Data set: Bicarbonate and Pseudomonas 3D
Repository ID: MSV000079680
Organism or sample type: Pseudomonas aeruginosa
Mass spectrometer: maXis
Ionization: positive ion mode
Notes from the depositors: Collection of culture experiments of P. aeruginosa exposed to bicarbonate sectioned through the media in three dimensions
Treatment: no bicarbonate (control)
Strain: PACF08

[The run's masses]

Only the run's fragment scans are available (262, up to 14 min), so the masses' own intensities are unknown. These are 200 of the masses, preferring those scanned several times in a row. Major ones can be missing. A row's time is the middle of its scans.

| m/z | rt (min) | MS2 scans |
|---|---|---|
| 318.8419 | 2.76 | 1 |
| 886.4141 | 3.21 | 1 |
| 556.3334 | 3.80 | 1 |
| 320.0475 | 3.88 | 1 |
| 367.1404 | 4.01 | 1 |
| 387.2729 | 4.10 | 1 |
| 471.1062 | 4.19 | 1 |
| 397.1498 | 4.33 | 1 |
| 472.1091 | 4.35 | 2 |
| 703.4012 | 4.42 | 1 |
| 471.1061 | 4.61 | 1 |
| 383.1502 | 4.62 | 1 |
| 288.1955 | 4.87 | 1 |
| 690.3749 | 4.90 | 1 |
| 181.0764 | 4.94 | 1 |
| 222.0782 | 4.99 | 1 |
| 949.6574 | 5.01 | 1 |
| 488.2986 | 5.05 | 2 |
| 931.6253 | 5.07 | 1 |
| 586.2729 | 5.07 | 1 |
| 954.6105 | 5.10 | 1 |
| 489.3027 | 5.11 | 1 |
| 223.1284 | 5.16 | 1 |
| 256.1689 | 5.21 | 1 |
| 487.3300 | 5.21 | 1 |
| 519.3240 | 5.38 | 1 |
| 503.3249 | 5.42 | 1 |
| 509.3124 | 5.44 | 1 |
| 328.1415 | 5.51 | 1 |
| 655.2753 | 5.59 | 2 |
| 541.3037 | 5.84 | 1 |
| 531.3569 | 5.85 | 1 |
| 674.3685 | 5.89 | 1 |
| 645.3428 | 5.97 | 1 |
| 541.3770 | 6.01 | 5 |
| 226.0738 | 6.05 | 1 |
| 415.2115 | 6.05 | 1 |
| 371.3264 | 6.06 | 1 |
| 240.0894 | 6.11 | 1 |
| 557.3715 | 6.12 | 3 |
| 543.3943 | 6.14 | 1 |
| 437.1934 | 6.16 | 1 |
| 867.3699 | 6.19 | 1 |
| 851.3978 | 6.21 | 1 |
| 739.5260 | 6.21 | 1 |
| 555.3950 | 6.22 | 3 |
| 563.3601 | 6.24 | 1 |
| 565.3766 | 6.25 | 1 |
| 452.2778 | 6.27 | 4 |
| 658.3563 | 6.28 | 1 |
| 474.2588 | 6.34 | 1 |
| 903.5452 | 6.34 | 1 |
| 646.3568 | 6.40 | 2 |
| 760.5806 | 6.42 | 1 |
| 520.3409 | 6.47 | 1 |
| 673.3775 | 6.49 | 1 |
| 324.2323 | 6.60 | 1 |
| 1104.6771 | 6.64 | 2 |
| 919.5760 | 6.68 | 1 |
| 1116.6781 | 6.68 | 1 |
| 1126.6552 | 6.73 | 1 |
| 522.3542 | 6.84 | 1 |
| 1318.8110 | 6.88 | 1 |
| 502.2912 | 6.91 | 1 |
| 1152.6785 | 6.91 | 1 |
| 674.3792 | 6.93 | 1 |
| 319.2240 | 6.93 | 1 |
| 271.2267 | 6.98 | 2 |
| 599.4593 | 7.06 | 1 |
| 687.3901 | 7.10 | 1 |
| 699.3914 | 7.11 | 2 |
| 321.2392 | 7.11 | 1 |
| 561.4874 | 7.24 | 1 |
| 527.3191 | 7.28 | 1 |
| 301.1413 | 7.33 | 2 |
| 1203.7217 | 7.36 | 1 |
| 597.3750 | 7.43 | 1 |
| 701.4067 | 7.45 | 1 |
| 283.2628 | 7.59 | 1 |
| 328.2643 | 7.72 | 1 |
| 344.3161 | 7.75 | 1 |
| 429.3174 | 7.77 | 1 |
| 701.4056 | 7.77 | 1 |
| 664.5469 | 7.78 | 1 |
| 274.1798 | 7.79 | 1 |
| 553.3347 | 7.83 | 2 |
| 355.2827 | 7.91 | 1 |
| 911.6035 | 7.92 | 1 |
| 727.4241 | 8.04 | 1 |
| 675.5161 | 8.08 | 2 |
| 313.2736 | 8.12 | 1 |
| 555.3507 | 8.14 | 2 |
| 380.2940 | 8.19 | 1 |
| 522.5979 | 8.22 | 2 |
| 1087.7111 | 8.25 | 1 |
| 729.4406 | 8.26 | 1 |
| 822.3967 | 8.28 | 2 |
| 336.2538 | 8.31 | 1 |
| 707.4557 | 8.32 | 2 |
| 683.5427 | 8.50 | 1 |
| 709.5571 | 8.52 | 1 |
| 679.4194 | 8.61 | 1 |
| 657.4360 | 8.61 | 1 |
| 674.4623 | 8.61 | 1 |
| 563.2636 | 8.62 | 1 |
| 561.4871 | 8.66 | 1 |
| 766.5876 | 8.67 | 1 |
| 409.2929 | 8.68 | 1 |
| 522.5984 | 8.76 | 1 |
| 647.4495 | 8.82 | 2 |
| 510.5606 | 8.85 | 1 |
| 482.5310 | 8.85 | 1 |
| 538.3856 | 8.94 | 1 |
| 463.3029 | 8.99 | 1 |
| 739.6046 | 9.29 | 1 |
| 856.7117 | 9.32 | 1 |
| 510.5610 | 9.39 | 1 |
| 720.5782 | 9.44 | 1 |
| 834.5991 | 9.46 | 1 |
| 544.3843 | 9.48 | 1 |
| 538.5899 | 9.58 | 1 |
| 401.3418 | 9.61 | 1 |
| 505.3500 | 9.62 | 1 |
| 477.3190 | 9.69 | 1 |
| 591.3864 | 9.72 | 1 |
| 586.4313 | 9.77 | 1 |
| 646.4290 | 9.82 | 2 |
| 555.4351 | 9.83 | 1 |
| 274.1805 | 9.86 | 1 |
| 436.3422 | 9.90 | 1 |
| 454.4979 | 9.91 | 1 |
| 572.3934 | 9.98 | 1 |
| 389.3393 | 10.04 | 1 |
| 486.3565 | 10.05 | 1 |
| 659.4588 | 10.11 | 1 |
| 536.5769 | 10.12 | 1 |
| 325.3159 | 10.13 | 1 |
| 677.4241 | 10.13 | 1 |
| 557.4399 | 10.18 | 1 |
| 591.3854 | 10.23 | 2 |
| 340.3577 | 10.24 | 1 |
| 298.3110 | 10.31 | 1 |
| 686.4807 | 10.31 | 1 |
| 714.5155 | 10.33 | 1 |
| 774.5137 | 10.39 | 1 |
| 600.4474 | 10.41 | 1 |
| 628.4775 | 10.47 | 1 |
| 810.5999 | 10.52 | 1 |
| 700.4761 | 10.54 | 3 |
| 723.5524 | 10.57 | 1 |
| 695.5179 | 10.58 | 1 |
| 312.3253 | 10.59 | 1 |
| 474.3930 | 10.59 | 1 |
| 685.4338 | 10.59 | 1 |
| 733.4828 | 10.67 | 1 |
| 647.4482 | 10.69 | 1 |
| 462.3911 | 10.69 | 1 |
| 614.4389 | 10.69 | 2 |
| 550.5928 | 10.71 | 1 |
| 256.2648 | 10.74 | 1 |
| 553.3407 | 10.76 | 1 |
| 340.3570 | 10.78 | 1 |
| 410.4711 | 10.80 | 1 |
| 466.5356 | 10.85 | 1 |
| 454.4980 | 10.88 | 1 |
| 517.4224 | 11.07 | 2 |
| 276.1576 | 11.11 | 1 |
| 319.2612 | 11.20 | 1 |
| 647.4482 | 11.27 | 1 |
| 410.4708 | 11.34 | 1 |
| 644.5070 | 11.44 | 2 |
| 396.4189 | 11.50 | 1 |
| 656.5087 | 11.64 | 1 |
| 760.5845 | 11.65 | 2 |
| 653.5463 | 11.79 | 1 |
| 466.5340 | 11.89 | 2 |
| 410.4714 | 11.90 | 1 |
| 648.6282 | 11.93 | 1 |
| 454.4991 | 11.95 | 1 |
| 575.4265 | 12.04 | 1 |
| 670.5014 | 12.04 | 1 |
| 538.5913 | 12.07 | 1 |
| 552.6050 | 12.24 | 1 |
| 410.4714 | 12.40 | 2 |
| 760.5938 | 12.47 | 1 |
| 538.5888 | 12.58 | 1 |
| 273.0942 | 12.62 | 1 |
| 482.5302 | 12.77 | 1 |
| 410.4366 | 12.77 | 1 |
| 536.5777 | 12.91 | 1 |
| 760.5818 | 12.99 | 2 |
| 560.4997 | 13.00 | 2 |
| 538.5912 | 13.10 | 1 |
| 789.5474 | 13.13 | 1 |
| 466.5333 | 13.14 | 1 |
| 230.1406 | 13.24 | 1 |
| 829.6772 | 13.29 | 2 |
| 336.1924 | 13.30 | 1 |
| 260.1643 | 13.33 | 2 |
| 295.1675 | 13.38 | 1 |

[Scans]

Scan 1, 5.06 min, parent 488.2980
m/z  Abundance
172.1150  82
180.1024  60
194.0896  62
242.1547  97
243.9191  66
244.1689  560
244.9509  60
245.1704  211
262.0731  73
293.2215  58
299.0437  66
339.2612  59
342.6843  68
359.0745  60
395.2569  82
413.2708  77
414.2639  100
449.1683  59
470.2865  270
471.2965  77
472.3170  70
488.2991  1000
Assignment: [M+Na]+ of C26H43NO6; probably glycocholic acid, CC(CCC(=O)NCC(=O)O)C1CCC2C3C(O)CC4CC(O)CCC4(C)C3CC(O)C12C or a near isomer. Estimated probability 0.84. Class: Steroids and steroid derivatives. A better scan would help confirm this.
Possible structures for C26H43NO6 [M+Na]+ (probability): glycocholic acid, CC(CCC(=O)NCC(=O)O)C1CCC2C3C(O)CC4CC(O)CCC4(C)C3CC(O)C12C 0.23; CC(CCC(=O)NCC(=O)O)C1CCC2C3(O)CCC4CC(O)CCC4(C)C3CC(O)C12C 0.07; glycohyocholic acid, CC(CCC(=O)NCC(=O)O)C1CCC2C3C(O)C(O)C4CC(O)CCC4(C)C3CCC12C 0.03; CC(CCC(=O)NCC(=O)O)C1CCC2C3CC(O)C4CC(O)CCC4(C)C3CC(O)C12C 0.03; none of these 0.64
Fragment ions: 180.1024 = C10H14NO2+; 242.1547 = C16H20NO+; 244.1689 = C16H22NO+; 413.2708 = C26H37O4+; 470.2865 = C26H41NNaO5+ (H2O lost); 471.2965 = C26H42NNaO5+•; 488.2991 = C26H43NNaO6+ precursor

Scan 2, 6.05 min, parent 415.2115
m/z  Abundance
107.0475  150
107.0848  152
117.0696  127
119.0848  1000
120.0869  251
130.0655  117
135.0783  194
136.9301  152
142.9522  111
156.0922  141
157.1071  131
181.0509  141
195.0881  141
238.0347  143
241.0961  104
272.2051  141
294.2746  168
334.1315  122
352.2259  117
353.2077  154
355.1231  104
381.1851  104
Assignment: Likely formula C24H30O6 ([M+H]+, ion C24H31O6+). Much of the strong signal is not assigned to this ion.

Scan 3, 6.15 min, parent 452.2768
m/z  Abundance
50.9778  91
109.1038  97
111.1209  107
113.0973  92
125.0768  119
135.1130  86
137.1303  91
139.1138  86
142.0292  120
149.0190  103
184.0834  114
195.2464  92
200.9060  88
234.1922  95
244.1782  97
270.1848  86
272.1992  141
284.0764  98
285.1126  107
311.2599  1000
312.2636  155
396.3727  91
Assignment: Fragments are those of a lysophosphatidylethanolamine. Mass fits LPE 16:1, C21H42NO7P, as [M+H]+. The chain is known only by its carbons and double bonds.
Fragment ions: 270.1848 = C18H24NO+; 272.1992 = C18H26NO+; 311.2599 = C19H35O3+

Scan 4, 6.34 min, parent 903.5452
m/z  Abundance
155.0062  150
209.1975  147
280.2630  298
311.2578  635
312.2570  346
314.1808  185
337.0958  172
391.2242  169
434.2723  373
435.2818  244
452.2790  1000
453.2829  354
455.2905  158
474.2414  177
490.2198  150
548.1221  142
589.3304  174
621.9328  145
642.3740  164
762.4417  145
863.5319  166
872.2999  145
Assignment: Comes out with scan 3, and the two masses fit one molecule, C21H42NO7P, as [M+H]+ there and [2M+H]+ here. A weak lead: LPE 16:1, C21H42NO7P, [2M+H]+. This ion alone may not settle the call. Estimated probability 0.51.
Fragment ions: 280.2630 = C18H34NO+; 311.2578 = C19H35O3+; 642.3740 = C26H62NO12P2+

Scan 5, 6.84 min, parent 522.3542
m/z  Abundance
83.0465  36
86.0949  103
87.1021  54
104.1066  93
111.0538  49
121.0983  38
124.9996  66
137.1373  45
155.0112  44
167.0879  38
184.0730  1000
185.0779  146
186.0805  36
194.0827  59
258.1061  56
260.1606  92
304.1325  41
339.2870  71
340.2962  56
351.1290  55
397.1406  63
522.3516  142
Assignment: Level 3: LPC 18:1 | C26H52NO7P | [M+H]+.
Fragment ions: 104.1066 = C5H14NO+; 124.9996 = C2H6O4P+; 184.0730 = C5H15NO4P+; 339.2870 = C21H39O3+; 522.3516 = C26H53NO7P+ precursor

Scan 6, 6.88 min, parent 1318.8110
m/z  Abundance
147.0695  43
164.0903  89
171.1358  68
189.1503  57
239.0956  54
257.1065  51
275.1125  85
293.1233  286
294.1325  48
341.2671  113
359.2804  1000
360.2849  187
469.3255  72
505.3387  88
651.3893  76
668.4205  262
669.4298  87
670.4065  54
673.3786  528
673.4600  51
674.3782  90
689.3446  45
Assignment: Likely formula C32H58O13 ([2M+NH4]+, ion C64H120NO26+). This ion alone may not settle the call. Estimated probability 0.74.
Fragment ions: 164.0903 = C6H14NO4+; 275.1125 = C12H19O7+; 293.1233 = C12H21O8+; 294.1325 = C15H20NO5+; 341.2671 = C20H37O4+; 359.2804 = C20H39O5+

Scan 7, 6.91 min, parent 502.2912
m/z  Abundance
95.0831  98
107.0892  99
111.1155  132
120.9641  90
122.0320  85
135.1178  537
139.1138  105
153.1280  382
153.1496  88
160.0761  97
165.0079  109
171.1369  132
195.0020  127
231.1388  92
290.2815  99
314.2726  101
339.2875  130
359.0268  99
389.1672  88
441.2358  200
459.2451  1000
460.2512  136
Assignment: A weak lead: LPE 18:1, C23H46NO7P, [M+Na]+. Estimated probability 0.65.
Fragment ions: 111.1155 = C8H15+; 135.1178 = C10H15+; 153.1280 = C10H17O+; 160.0761 = C10H10NO+; 171.1369 = C10H19O2+; 195.0020 = C3H9NaO6P+; 231.1388 = C15H19O2+; 389.1672 = C16H31NaO7P+; 441.2358 = C21H39NaO6P+ (C2H7NO lost); 459.2451 = C21H41NaO7P+ (C2H5N lost)

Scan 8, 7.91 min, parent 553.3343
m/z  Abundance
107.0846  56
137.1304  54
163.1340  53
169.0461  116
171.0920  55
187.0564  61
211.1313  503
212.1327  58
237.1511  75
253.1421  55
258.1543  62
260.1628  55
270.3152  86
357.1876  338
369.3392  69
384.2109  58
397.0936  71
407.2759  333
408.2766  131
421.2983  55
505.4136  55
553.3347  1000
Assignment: Likely formula C28H50O9 ([M+Na]+, ion C28H50NaO9+). Estimated probability 0.92. Class: Fatty Acyls. A better scan would help confirm this.
Possible structures for C28H50O9 [M+Na]+ (probability): CCCCCCC=CCC(CC(=O)OC(CCCCCCC)CC(=O)O)OC1OC(C)C(O)C(O)C1O 0.11; CCCCCCCC=CC(CC(=O)O)OC(=O)CC(CCCCCCC)OC1OC(C)C(O)C(O)C1O (in silico) 0.10; none of these 0.79
Fragment ions: 107.0846 = C8H11+; 169.0461 = C6H10NaO4+; 187.0564 = C6H12NaO5+; 407.2759 = C22H40NaO5+; 553.3347 = C28H50NaO9+ precursor

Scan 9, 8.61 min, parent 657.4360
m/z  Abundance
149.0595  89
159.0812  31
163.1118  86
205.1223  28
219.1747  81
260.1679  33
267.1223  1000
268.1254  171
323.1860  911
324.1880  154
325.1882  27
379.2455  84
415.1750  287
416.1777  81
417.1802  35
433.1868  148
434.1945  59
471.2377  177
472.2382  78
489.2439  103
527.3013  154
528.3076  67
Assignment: [M+H]+ of C39H60O8; best candidate, uncertain: CC(C)(C)c1cc(CCC(=O)OCC(CO)(CO)COC(=O)CCc2cc(C(C)(C)C)c(O)c(C(C)(C)C)c2)cc(C(C)(C)C)c1O. Estimated probability 0.64. Class: Benzene and substituted derivatives.
Possible structures for C39H60O8 [M+H]+ (probability): CC(C)(C)c1cc(CCC(=O)OCC(CO)(CO)COC(=O)CCc2cc(C(C)(C)C)c(O)c(C(C)(C)C)c2)cc(C(C)(C)C)c1O 0.64; CC(C)(C)c1cc(CCC(=O)OCC(C)(COC(=O)CCc2cc(C(C)(C)C)c(O)c(C(C)(C)C)c2)C(O)O)cc(C(C)(C)C)c1O 0.07; none of these 0.29
Fragment ions: 149.0595 = C9H9O2+; 163.1118 = C11H15O+; 219.1747 = C15H23O+; 267.1223 = C14H19O5+; 323.1860 = C18H27O5+; 379.2455 = C22H35O5+; 415.1750 = C23H27O7+; 433.1868 = C23H29O8+; 471.2377 = C27H35O7+; 489.2439 = C27H37O8+; 527.3013 = C31H43O7+

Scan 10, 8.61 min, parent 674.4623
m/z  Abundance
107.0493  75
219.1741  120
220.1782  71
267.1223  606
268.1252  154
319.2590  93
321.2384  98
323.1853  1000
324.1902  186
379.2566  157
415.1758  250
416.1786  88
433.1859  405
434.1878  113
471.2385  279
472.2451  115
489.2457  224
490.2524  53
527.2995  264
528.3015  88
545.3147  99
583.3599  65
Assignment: Comes out with scan 9, and the two masses fit one molecule, C39H60O8, as [M+H]+ there and [M+NH4]+ here. Likely CC(C)(C)c1cc(CCC(=O)OCC(CO)(CO)COC(=O)CCc2cc(C(C)(C)C)c(O)c(C(C)(C)C)c2)cc(C(C)(C)C)c1O (C39H60O8, [M+NH4]+). Estimated probability 0.76.
Possible structures for C39H60O8 [M+NH4]+ (probability): CC(C)(C)c1cc(CCC(=O)OCC(CO)(CO)COC(=O)CCc2cc(C(C)(C)C)c(O)c(C(C)(C)C)c2)cc(C(C)(C)C)c1O 0.76; none of these 0.24
Fragment ions: 107.0493 = C7H7O+ hydroxybenzyl; 219.1741 = C15H23O+ (*Cc1cc(C(C)(C)C)c(O)c(C(C)(C)C)c1); 267.1223 = C14H19O5+; 323.1853 = C18H27O5+; 433.1859 = C23H29O8+; 472.2451 = C27H36O7+•; 489.2457 = C27H37O8+

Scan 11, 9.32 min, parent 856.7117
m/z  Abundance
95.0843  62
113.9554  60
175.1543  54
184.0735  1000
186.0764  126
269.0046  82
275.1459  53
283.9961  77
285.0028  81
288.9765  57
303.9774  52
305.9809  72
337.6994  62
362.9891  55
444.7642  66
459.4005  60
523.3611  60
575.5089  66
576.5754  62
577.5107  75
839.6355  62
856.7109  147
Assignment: Level 3: PC O-42:2 | C50H98NO7P | [M+H]+.
Fragment ions: 95.0843 = C7H11+; 184.0735 = C5H15NO4P+; 856.7109 = C50H99NO7P+ precursor

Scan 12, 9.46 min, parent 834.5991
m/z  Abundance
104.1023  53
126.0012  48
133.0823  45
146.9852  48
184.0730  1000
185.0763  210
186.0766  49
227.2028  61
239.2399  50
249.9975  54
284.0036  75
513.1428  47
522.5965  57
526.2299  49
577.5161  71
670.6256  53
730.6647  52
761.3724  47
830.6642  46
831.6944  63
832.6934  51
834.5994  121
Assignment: Probably PC 40:6, C48H84NO8P, as [M+H]+. Estimated probability 0.80.
Fragment ions: 146.9852 = C4H4O4P+; 184.0730 = C5H15NO4P+; 522.5965 = C36H76N+; 577.5161 = C37H69O4+; 834.5994 = C48H85NO8P+ precursor

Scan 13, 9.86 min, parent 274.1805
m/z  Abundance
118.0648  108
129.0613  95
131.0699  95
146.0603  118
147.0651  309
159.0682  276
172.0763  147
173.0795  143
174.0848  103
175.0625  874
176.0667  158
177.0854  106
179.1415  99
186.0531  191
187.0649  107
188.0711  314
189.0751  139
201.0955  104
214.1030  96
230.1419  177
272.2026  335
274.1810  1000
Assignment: Likely formula C17H23NO2 ([M+H]+, ion C17H24NO2+).

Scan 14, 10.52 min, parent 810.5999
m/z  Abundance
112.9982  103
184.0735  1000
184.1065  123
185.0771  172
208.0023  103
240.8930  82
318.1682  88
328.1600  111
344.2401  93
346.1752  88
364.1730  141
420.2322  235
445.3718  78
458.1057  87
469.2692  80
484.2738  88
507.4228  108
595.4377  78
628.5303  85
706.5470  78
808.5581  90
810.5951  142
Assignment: Lipid: PC 38:4 (C46H84NO8P, [M+H]+). Only the total of carbons and double bonds is known.
Fragment ions: 184.0735 = C5H15NO4P+; 344.2401 = C18H34NO5+; 346.1752 = C16H29NO5P+; 469.2692 = C25H42O6P+; 628.5303 = C40H70NO4+; 706.5470 = C42H77NO5P+; 810.5951 = C46H85NO8P+ precursor

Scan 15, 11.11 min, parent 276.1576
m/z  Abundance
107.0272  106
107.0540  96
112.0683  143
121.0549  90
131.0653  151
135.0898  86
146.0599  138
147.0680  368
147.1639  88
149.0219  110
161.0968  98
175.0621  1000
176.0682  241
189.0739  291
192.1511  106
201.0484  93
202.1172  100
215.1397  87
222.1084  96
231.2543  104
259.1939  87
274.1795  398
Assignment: Likely formula C16H21NO3 ([M+H]+, ion C16H22NO3+). A better scan would help confirm this. Estimated probability 0.81.
Fragment ions: 146.0599 = C9H8NO+; 147.0680 = C9H9NO+•; 149.0219 = C8H5O3+; 161.0968 = C11H13O+; 175.0621 = C10H9NO2+•; 192.1511 = C13H20O+•

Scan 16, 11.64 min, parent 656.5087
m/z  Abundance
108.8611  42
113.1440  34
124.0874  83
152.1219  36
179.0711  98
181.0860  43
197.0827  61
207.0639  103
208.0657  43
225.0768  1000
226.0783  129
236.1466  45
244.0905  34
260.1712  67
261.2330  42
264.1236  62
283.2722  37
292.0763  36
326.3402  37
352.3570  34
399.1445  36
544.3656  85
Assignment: Likely formula C37H66O8 ([M+NH4]+, ion C37H70NO8+). Estimated probability 0.74. Class: Carboxylic acids and derivatives. A better scan would help confirm this.
Fragment ions: 179.0711 = C10H11O3+; 181.0860 = C10H13O3+; 207.0639 = C11H11O4+; 225.0768 = C11H13O5+; 264.1236 = C14H18NO4+

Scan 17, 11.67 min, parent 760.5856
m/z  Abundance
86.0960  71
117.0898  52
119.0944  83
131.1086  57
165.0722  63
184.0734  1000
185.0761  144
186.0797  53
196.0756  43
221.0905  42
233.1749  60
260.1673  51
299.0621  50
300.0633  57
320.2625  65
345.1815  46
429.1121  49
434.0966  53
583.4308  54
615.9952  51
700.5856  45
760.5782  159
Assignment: Fragments are those of a phosphatidylcholine. Mass fits PC 34:1, C42H82NO8P, as [M+H]+. Sum composition; the individual chains are not resolved.
Fragment ions: 86.0960 = C5H12N+; 117.0898 = C6H13O2+; 184.0734 = C5H15NO4P+; 196.0756 = C13H10NO+; 233.1749 = C12H25O4+; 345.1815 = C17H30O5P+; 583.4308 = C30H64O8P+; 760.5782 = C42H83NO8P+ precursor

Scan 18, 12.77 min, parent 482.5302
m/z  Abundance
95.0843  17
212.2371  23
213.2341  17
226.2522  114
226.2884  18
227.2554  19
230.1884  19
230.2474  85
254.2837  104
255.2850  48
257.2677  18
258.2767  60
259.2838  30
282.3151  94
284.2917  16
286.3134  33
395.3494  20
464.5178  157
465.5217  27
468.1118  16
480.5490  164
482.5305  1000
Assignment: Likely formula C32H67NO ([M+H]+, ion C32H68NO+). Estimated probability 0.82.
Possible structures for C32H67NO [M+H]+ (probability): N-hexadecylhexadecan-1-amine oxide, CCCCCCCCCCCCCCCC[NH+]([O-])CCCCCCCCCCCCCCCC 0.26; CCCCCCCCCCCCCCCCCC[NH+]([O-])CCCCCCCCCCCCCC (in silico) 0.05; none of these 0.69
Fragment ions: 95.0843 = C7H11+; 212.2371 = C14H30N+; 226.2522 = C15H32N+; 230.2474 = C14H32NO+; 254.2837 = C17H36N+; 258.2767 = C16H36NO+; 282.3151 = C19H40N+; 464.5178 = C32H66N+ (H2O lost); 482.5305 = C32H68NO+ precursor

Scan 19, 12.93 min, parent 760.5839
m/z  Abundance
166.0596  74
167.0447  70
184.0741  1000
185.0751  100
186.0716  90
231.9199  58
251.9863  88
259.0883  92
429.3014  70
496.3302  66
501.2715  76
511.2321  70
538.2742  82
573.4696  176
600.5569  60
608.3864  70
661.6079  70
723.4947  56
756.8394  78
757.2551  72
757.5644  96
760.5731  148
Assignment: Fragments are those of a phosphatidylcholine. Mass fits PC 34:1, C42H82NO8P, as [M+H]+. Sum composition; the individual chains are not resolved.
Fragment ions: 600.5569 = C36H74NO5+

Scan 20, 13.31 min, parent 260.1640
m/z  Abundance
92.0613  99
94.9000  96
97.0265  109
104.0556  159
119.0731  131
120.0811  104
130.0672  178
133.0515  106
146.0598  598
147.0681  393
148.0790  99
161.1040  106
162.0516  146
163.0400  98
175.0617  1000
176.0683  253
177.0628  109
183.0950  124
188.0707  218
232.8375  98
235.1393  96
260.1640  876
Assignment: [M+H]+ of C16H21NO2; a weak lead is 2-heptyl-3-hydroxy-4(1H)-Quinolone, CCCCCCCc1nc2ccccc2c(O)c1O or something close to it. Estimated probability 0.57. Class: Quinolines and derivatives.
Possible structures for C16H21NO2 [M+H]+ (probability): 2-heptyl-3-hydroxy-4(1H)-Quinolone, CCCCCCCc1nc2ccccc2c(O)c1O 0.31; none of these 0.69
Fragment ions: 119.0731 = C8H9N+•; 120.0811 = C8H10N+; 133.0515 = C8H7NO+•; 146.0598 = C9H8NO+; 147.0681 = C9H9NO+•; 175.0617 = C10H9NO2+•; 188.0707 = C11H10NO2+ (C5H12 lost); 260.1640 = C16H22NO2+ precursor

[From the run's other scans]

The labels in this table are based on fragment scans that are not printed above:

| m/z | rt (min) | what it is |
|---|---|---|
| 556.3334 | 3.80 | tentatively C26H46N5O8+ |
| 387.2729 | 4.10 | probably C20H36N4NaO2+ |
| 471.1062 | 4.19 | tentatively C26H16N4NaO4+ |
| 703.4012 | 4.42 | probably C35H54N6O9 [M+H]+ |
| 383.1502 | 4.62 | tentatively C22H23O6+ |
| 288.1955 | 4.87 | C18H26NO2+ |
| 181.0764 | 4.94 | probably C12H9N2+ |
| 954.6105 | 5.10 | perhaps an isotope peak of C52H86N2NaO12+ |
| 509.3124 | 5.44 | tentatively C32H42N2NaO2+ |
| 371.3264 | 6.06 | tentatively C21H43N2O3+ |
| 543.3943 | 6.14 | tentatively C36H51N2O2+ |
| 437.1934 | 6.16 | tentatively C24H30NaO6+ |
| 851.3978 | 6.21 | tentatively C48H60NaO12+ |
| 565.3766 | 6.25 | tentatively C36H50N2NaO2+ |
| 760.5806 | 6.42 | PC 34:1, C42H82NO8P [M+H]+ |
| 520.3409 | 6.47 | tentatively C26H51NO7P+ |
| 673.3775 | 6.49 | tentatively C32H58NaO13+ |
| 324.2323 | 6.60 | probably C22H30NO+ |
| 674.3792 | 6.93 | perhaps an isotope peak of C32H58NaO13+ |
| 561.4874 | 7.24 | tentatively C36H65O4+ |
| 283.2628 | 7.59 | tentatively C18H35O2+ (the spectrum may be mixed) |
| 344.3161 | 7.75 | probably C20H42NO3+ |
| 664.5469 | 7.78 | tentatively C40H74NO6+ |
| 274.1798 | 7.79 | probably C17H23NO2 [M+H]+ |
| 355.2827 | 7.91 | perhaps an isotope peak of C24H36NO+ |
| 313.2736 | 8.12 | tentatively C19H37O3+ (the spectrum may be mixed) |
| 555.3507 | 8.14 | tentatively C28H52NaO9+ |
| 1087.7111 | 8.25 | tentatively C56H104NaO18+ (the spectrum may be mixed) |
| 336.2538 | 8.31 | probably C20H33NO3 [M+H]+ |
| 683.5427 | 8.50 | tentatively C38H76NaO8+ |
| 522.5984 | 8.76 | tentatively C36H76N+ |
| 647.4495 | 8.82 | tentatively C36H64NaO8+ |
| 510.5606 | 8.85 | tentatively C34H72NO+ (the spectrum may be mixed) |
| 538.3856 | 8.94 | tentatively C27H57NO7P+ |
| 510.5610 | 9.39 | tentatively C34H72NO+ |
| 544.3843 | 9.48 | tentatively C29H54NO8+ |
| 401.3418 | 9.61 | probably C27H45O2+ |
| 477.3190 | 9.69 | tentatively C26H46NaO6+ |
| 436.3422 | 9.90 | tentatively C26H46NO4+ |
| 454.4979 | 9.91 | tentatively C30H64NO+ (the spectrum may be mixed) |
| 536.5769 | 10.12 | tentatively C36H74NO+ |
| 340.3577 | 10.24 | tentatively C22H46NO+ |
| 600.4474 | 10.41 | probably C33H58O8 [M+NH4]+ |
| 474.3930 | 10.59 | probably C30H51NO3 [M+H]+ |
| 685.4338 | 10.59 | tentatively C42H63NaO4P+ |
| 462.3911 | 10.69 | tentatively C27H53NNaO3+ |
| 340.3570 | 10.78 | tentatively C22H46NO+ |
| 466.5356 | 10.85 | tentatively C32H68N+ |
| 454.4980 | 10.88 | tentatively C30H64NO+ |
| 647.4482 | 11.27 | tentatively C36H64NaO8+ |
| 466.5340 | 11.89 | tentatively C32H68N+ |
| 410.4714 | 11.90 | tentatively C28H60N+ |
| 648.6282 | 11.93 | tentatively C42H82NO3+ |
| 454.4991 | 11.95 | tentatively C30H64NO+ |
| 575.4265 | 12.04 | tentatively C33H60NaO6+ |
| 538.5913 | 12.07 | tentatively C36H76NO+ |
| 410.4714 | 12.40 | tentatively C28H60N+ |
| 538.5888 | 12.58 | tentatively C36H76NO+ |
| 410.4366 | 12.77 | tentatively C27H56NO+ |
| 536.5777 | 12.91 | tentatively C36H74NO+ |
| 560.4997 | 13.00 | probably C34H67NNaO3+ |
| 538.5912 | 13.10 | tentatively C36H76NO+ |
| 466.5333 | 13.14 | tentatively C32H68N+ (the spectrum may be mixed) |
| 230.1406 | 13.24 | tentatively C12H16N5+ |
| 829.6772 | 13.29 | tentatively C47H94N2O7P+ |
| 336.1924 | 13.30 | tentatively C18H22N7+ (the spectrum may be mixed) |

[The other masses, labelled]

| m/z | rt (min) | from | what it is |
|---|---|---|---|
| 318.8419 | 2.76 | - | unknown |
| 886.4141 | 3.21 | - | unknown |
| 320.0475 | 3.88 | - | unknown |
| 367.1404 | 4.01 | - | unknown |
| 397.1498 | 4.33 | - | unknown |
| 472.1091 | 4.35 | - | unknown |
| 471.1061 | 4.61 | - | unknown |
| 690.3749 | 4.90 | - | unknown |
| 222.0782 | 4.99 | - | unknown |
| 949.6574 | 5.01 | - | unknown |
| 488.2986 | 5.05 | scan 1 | likely glycocholic acid or an isomer, C26H43NO6 [M+Na]+ |
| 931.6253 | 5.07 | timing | probably [2M+H]+ of the molecule that gives 488.2986 (likely glycocholic acid or an isomer) |
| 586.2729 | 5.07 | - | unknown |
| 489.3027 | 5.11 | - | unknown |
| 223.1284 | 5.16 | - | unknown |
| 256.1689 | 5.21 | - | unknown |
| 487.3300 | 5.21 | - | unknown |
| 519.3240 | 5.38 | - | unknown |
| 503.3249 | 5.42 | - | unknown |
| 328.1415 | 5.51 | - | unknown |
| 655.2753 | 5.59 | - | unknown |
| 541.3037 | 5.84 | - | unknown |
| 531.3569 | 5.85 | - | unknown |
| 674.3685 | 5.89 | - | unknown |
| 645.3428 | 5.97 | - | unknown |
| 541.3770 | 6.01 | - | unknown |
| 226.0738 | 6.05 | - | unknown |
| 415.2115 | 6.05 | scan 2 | probably C24H30O6 [M+H]+ (the spectrum may be mixed) |
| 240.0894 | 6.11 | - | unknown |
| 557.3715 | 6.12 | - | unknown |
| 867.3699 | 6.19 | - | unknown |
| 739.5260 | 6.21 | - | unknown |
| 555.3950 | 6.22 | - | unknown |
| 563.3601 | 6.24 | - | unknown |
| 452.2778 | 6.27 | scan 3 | LPE 16:1, C21H42NO7P [M+H]+ |
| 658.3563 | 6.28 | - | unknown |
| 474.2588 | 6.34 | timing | probably [M+Na]+ of the molecule that gives 452.2778 (LPE 16:1) |
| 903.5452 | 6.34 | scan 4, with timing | probably [2M+H]+ of the molecule that gives 452.2778 (LPE 16:1) |
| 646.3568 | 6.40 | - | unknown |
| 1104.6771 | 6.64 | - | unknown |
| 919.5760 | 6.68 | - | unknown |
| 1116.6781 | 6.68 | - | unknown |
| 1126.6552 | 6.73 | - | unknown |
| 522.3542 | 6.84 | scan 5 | LPC 18:1, C26H52NO7P [M+H]+ |
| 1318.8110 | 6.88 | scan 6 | probably C32H58O13 [2M+NH4]+ |
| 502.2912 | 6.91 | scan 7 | tentatively LPE 18:1, C23H46NO7P [M+Na]+ |
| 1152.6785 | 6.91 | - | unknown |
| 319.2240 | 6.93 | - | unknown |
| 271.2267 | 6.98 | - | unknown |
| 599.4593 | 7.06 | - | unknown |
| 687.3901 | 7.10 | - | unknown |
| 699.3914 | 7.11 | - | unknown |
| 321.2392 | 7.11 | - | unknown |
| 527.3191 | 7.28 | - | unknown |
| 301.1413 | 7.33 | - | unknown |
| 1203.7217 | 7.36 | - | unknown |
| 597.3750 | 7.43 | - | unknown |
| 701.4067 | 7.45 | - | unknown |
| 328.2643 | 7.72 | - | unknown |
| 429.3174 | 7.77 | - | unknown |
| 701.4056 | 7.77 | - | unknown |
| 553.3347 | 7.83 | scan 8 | probably C28H50O9 [M+Na]+ |
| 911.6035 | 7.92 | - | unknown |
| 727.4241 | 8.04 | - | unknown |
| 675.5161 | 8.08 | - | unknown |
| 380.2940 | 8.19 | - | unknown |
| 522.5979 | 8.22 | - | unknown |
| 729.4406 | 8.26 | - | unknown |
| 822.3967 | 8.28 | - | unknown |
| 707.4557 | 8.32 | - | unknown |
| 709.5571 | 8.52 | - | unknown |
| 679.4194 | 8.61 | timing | probably [M+Na]+ of the molecule that gives 674.4623 (C39H60O8), usually a lab contaminant |
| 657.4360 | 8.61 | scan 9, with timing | probably [M+H]+ of the molecule that gives 674.4623 (C39H60O8), usually a lab contaminant |
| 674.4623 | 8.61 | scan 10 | likely CC(C)(C)c1cc(CCC(=O)OCC(CO)(CO)COC(=O)CCc2cc(C(C)(C)C)c(O)c(C(C)(C)C)c2)cc(C(C)(C)C)c1O, C39H60O8 [M+NH4]+, usually a lab contaminant |
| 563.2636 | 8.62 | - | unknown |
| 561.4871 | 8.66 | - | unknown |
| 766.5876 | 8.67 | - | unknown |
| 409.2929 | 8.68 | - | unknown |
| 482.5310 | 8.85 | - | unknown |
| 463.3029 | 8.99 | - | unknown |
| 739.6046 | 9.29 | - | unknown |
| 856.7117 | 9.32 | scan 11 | PC O-42:2, C50H98NO7P [M+H]+ |
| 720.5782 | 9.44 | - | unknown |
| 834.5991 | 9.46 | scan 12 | likely PC 40:6, C48H84NO8P [M+H]+ |
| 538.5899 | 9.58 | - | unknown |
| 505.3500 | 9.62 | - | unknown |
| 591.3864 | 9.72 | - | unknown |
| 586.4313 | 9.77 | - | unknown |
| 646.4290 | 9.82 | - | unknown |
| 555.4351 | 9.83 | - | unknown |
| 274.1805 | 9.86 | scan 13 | probably C17H23NO2 [M+H]+ |
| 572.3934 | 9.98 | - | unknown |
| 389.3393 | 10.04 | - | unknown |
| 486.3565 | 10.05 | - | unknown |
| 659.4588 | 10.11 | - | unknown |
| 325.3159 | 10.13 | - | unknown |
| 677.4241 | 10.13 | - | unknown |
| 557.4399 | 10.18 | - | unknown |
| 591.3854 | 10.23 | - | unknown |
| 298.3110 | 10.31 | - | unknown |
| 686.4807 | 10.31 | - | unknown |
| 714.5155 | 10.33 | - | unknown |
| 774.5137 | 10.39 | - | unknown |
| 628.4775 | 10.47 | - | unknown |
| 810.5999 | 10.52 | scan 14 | PC 38:4, C46H84NO8P [M+H]+ |
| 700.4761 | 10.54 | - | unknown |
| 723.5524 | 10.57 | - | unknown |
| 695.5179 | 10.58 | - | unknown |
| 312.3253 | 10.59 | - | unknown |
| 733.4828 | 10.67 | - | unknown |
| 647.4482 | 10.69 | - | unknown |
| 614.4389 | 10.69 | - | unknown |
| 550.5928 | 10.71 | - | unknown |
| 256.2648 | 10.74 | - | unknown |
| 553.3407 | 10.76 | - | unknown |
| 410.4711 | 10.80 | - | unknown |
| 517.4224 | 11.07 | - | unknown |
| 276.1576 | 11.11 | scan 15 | probably C16H21NO3 [M+H]+ |
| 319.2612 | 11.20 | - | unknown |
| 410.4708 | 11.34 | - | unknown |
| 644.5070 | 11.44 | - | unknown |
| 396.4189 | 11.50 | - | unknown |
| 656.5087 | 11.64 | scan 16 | probably C37H66O8 [M+NH4]+ |
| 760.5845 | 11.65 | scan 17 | PC 34:1, C42H82NO8P [M+H]+ |
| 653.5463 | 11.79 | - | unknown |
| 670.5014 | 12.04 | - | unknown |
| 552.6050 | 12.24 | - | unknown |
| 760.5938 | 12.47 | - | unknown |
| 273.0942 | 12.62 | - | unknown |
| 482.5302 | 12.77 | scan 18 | probably C32H67NO [M+H]+ |
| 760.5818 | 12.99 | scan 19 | PC 34:1, C42H82NO8P [M+H]+ |
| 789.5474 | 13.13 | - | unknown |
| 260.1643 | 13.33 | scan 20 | tentatively 2-heptyl-3-hydroxy-4(1H)-Quinolone or an isomer, C16H21NO2 [M+H]+ |
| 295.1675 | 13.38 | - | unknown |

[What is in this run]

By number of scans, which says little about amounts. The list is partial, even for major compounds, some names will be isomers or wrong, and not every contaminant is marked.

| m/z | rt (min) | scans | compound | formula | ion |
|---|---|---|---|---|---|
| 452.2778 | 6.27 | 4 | LPE 16:1 | C21H42NO7P | [M+H]+ |
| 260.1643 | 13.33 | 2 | tentatively 2-heptyl-3-hydroxy-4(1H)-Quinolone or an isomer | C16H21NO2 | [M+H]+ |
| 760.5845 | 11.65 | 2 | PC 34:1 | C42H82NO8P | [M+H]+ |
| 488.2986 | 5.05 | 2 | likely glycocholic acid or an isomer | C26H43NO6 | [M+Na]+ |
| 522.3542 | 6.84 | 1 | LPC 18:1 | C26H52NO7P | [M+H]+ |
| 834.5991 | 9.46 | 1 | likely PC 40:6 | C48H84NO8P | [M+H]+ |
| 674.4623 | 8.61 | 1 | likely CC(C)(C)c1cc(CCC(=O)OCC(CO)(CO)COC(=O)CCc2cc(C(C)(C)C)c(O)c(C(C)(C)C)c2)cc(C(C)(C)C)c1O, usually a lab contaminant | C39H60O8 | [M+NH4]+ |
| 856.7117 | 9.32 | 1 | PC O-42:2 | C50H98NO7P | [M+H]+ |
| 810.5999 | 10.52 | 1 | PC 38:4 | C46H84NO8P | [M+H]+ |
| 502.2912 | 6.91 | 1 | tentatively LPE 18:1 | C23H46NO7P | [M+Na]+ |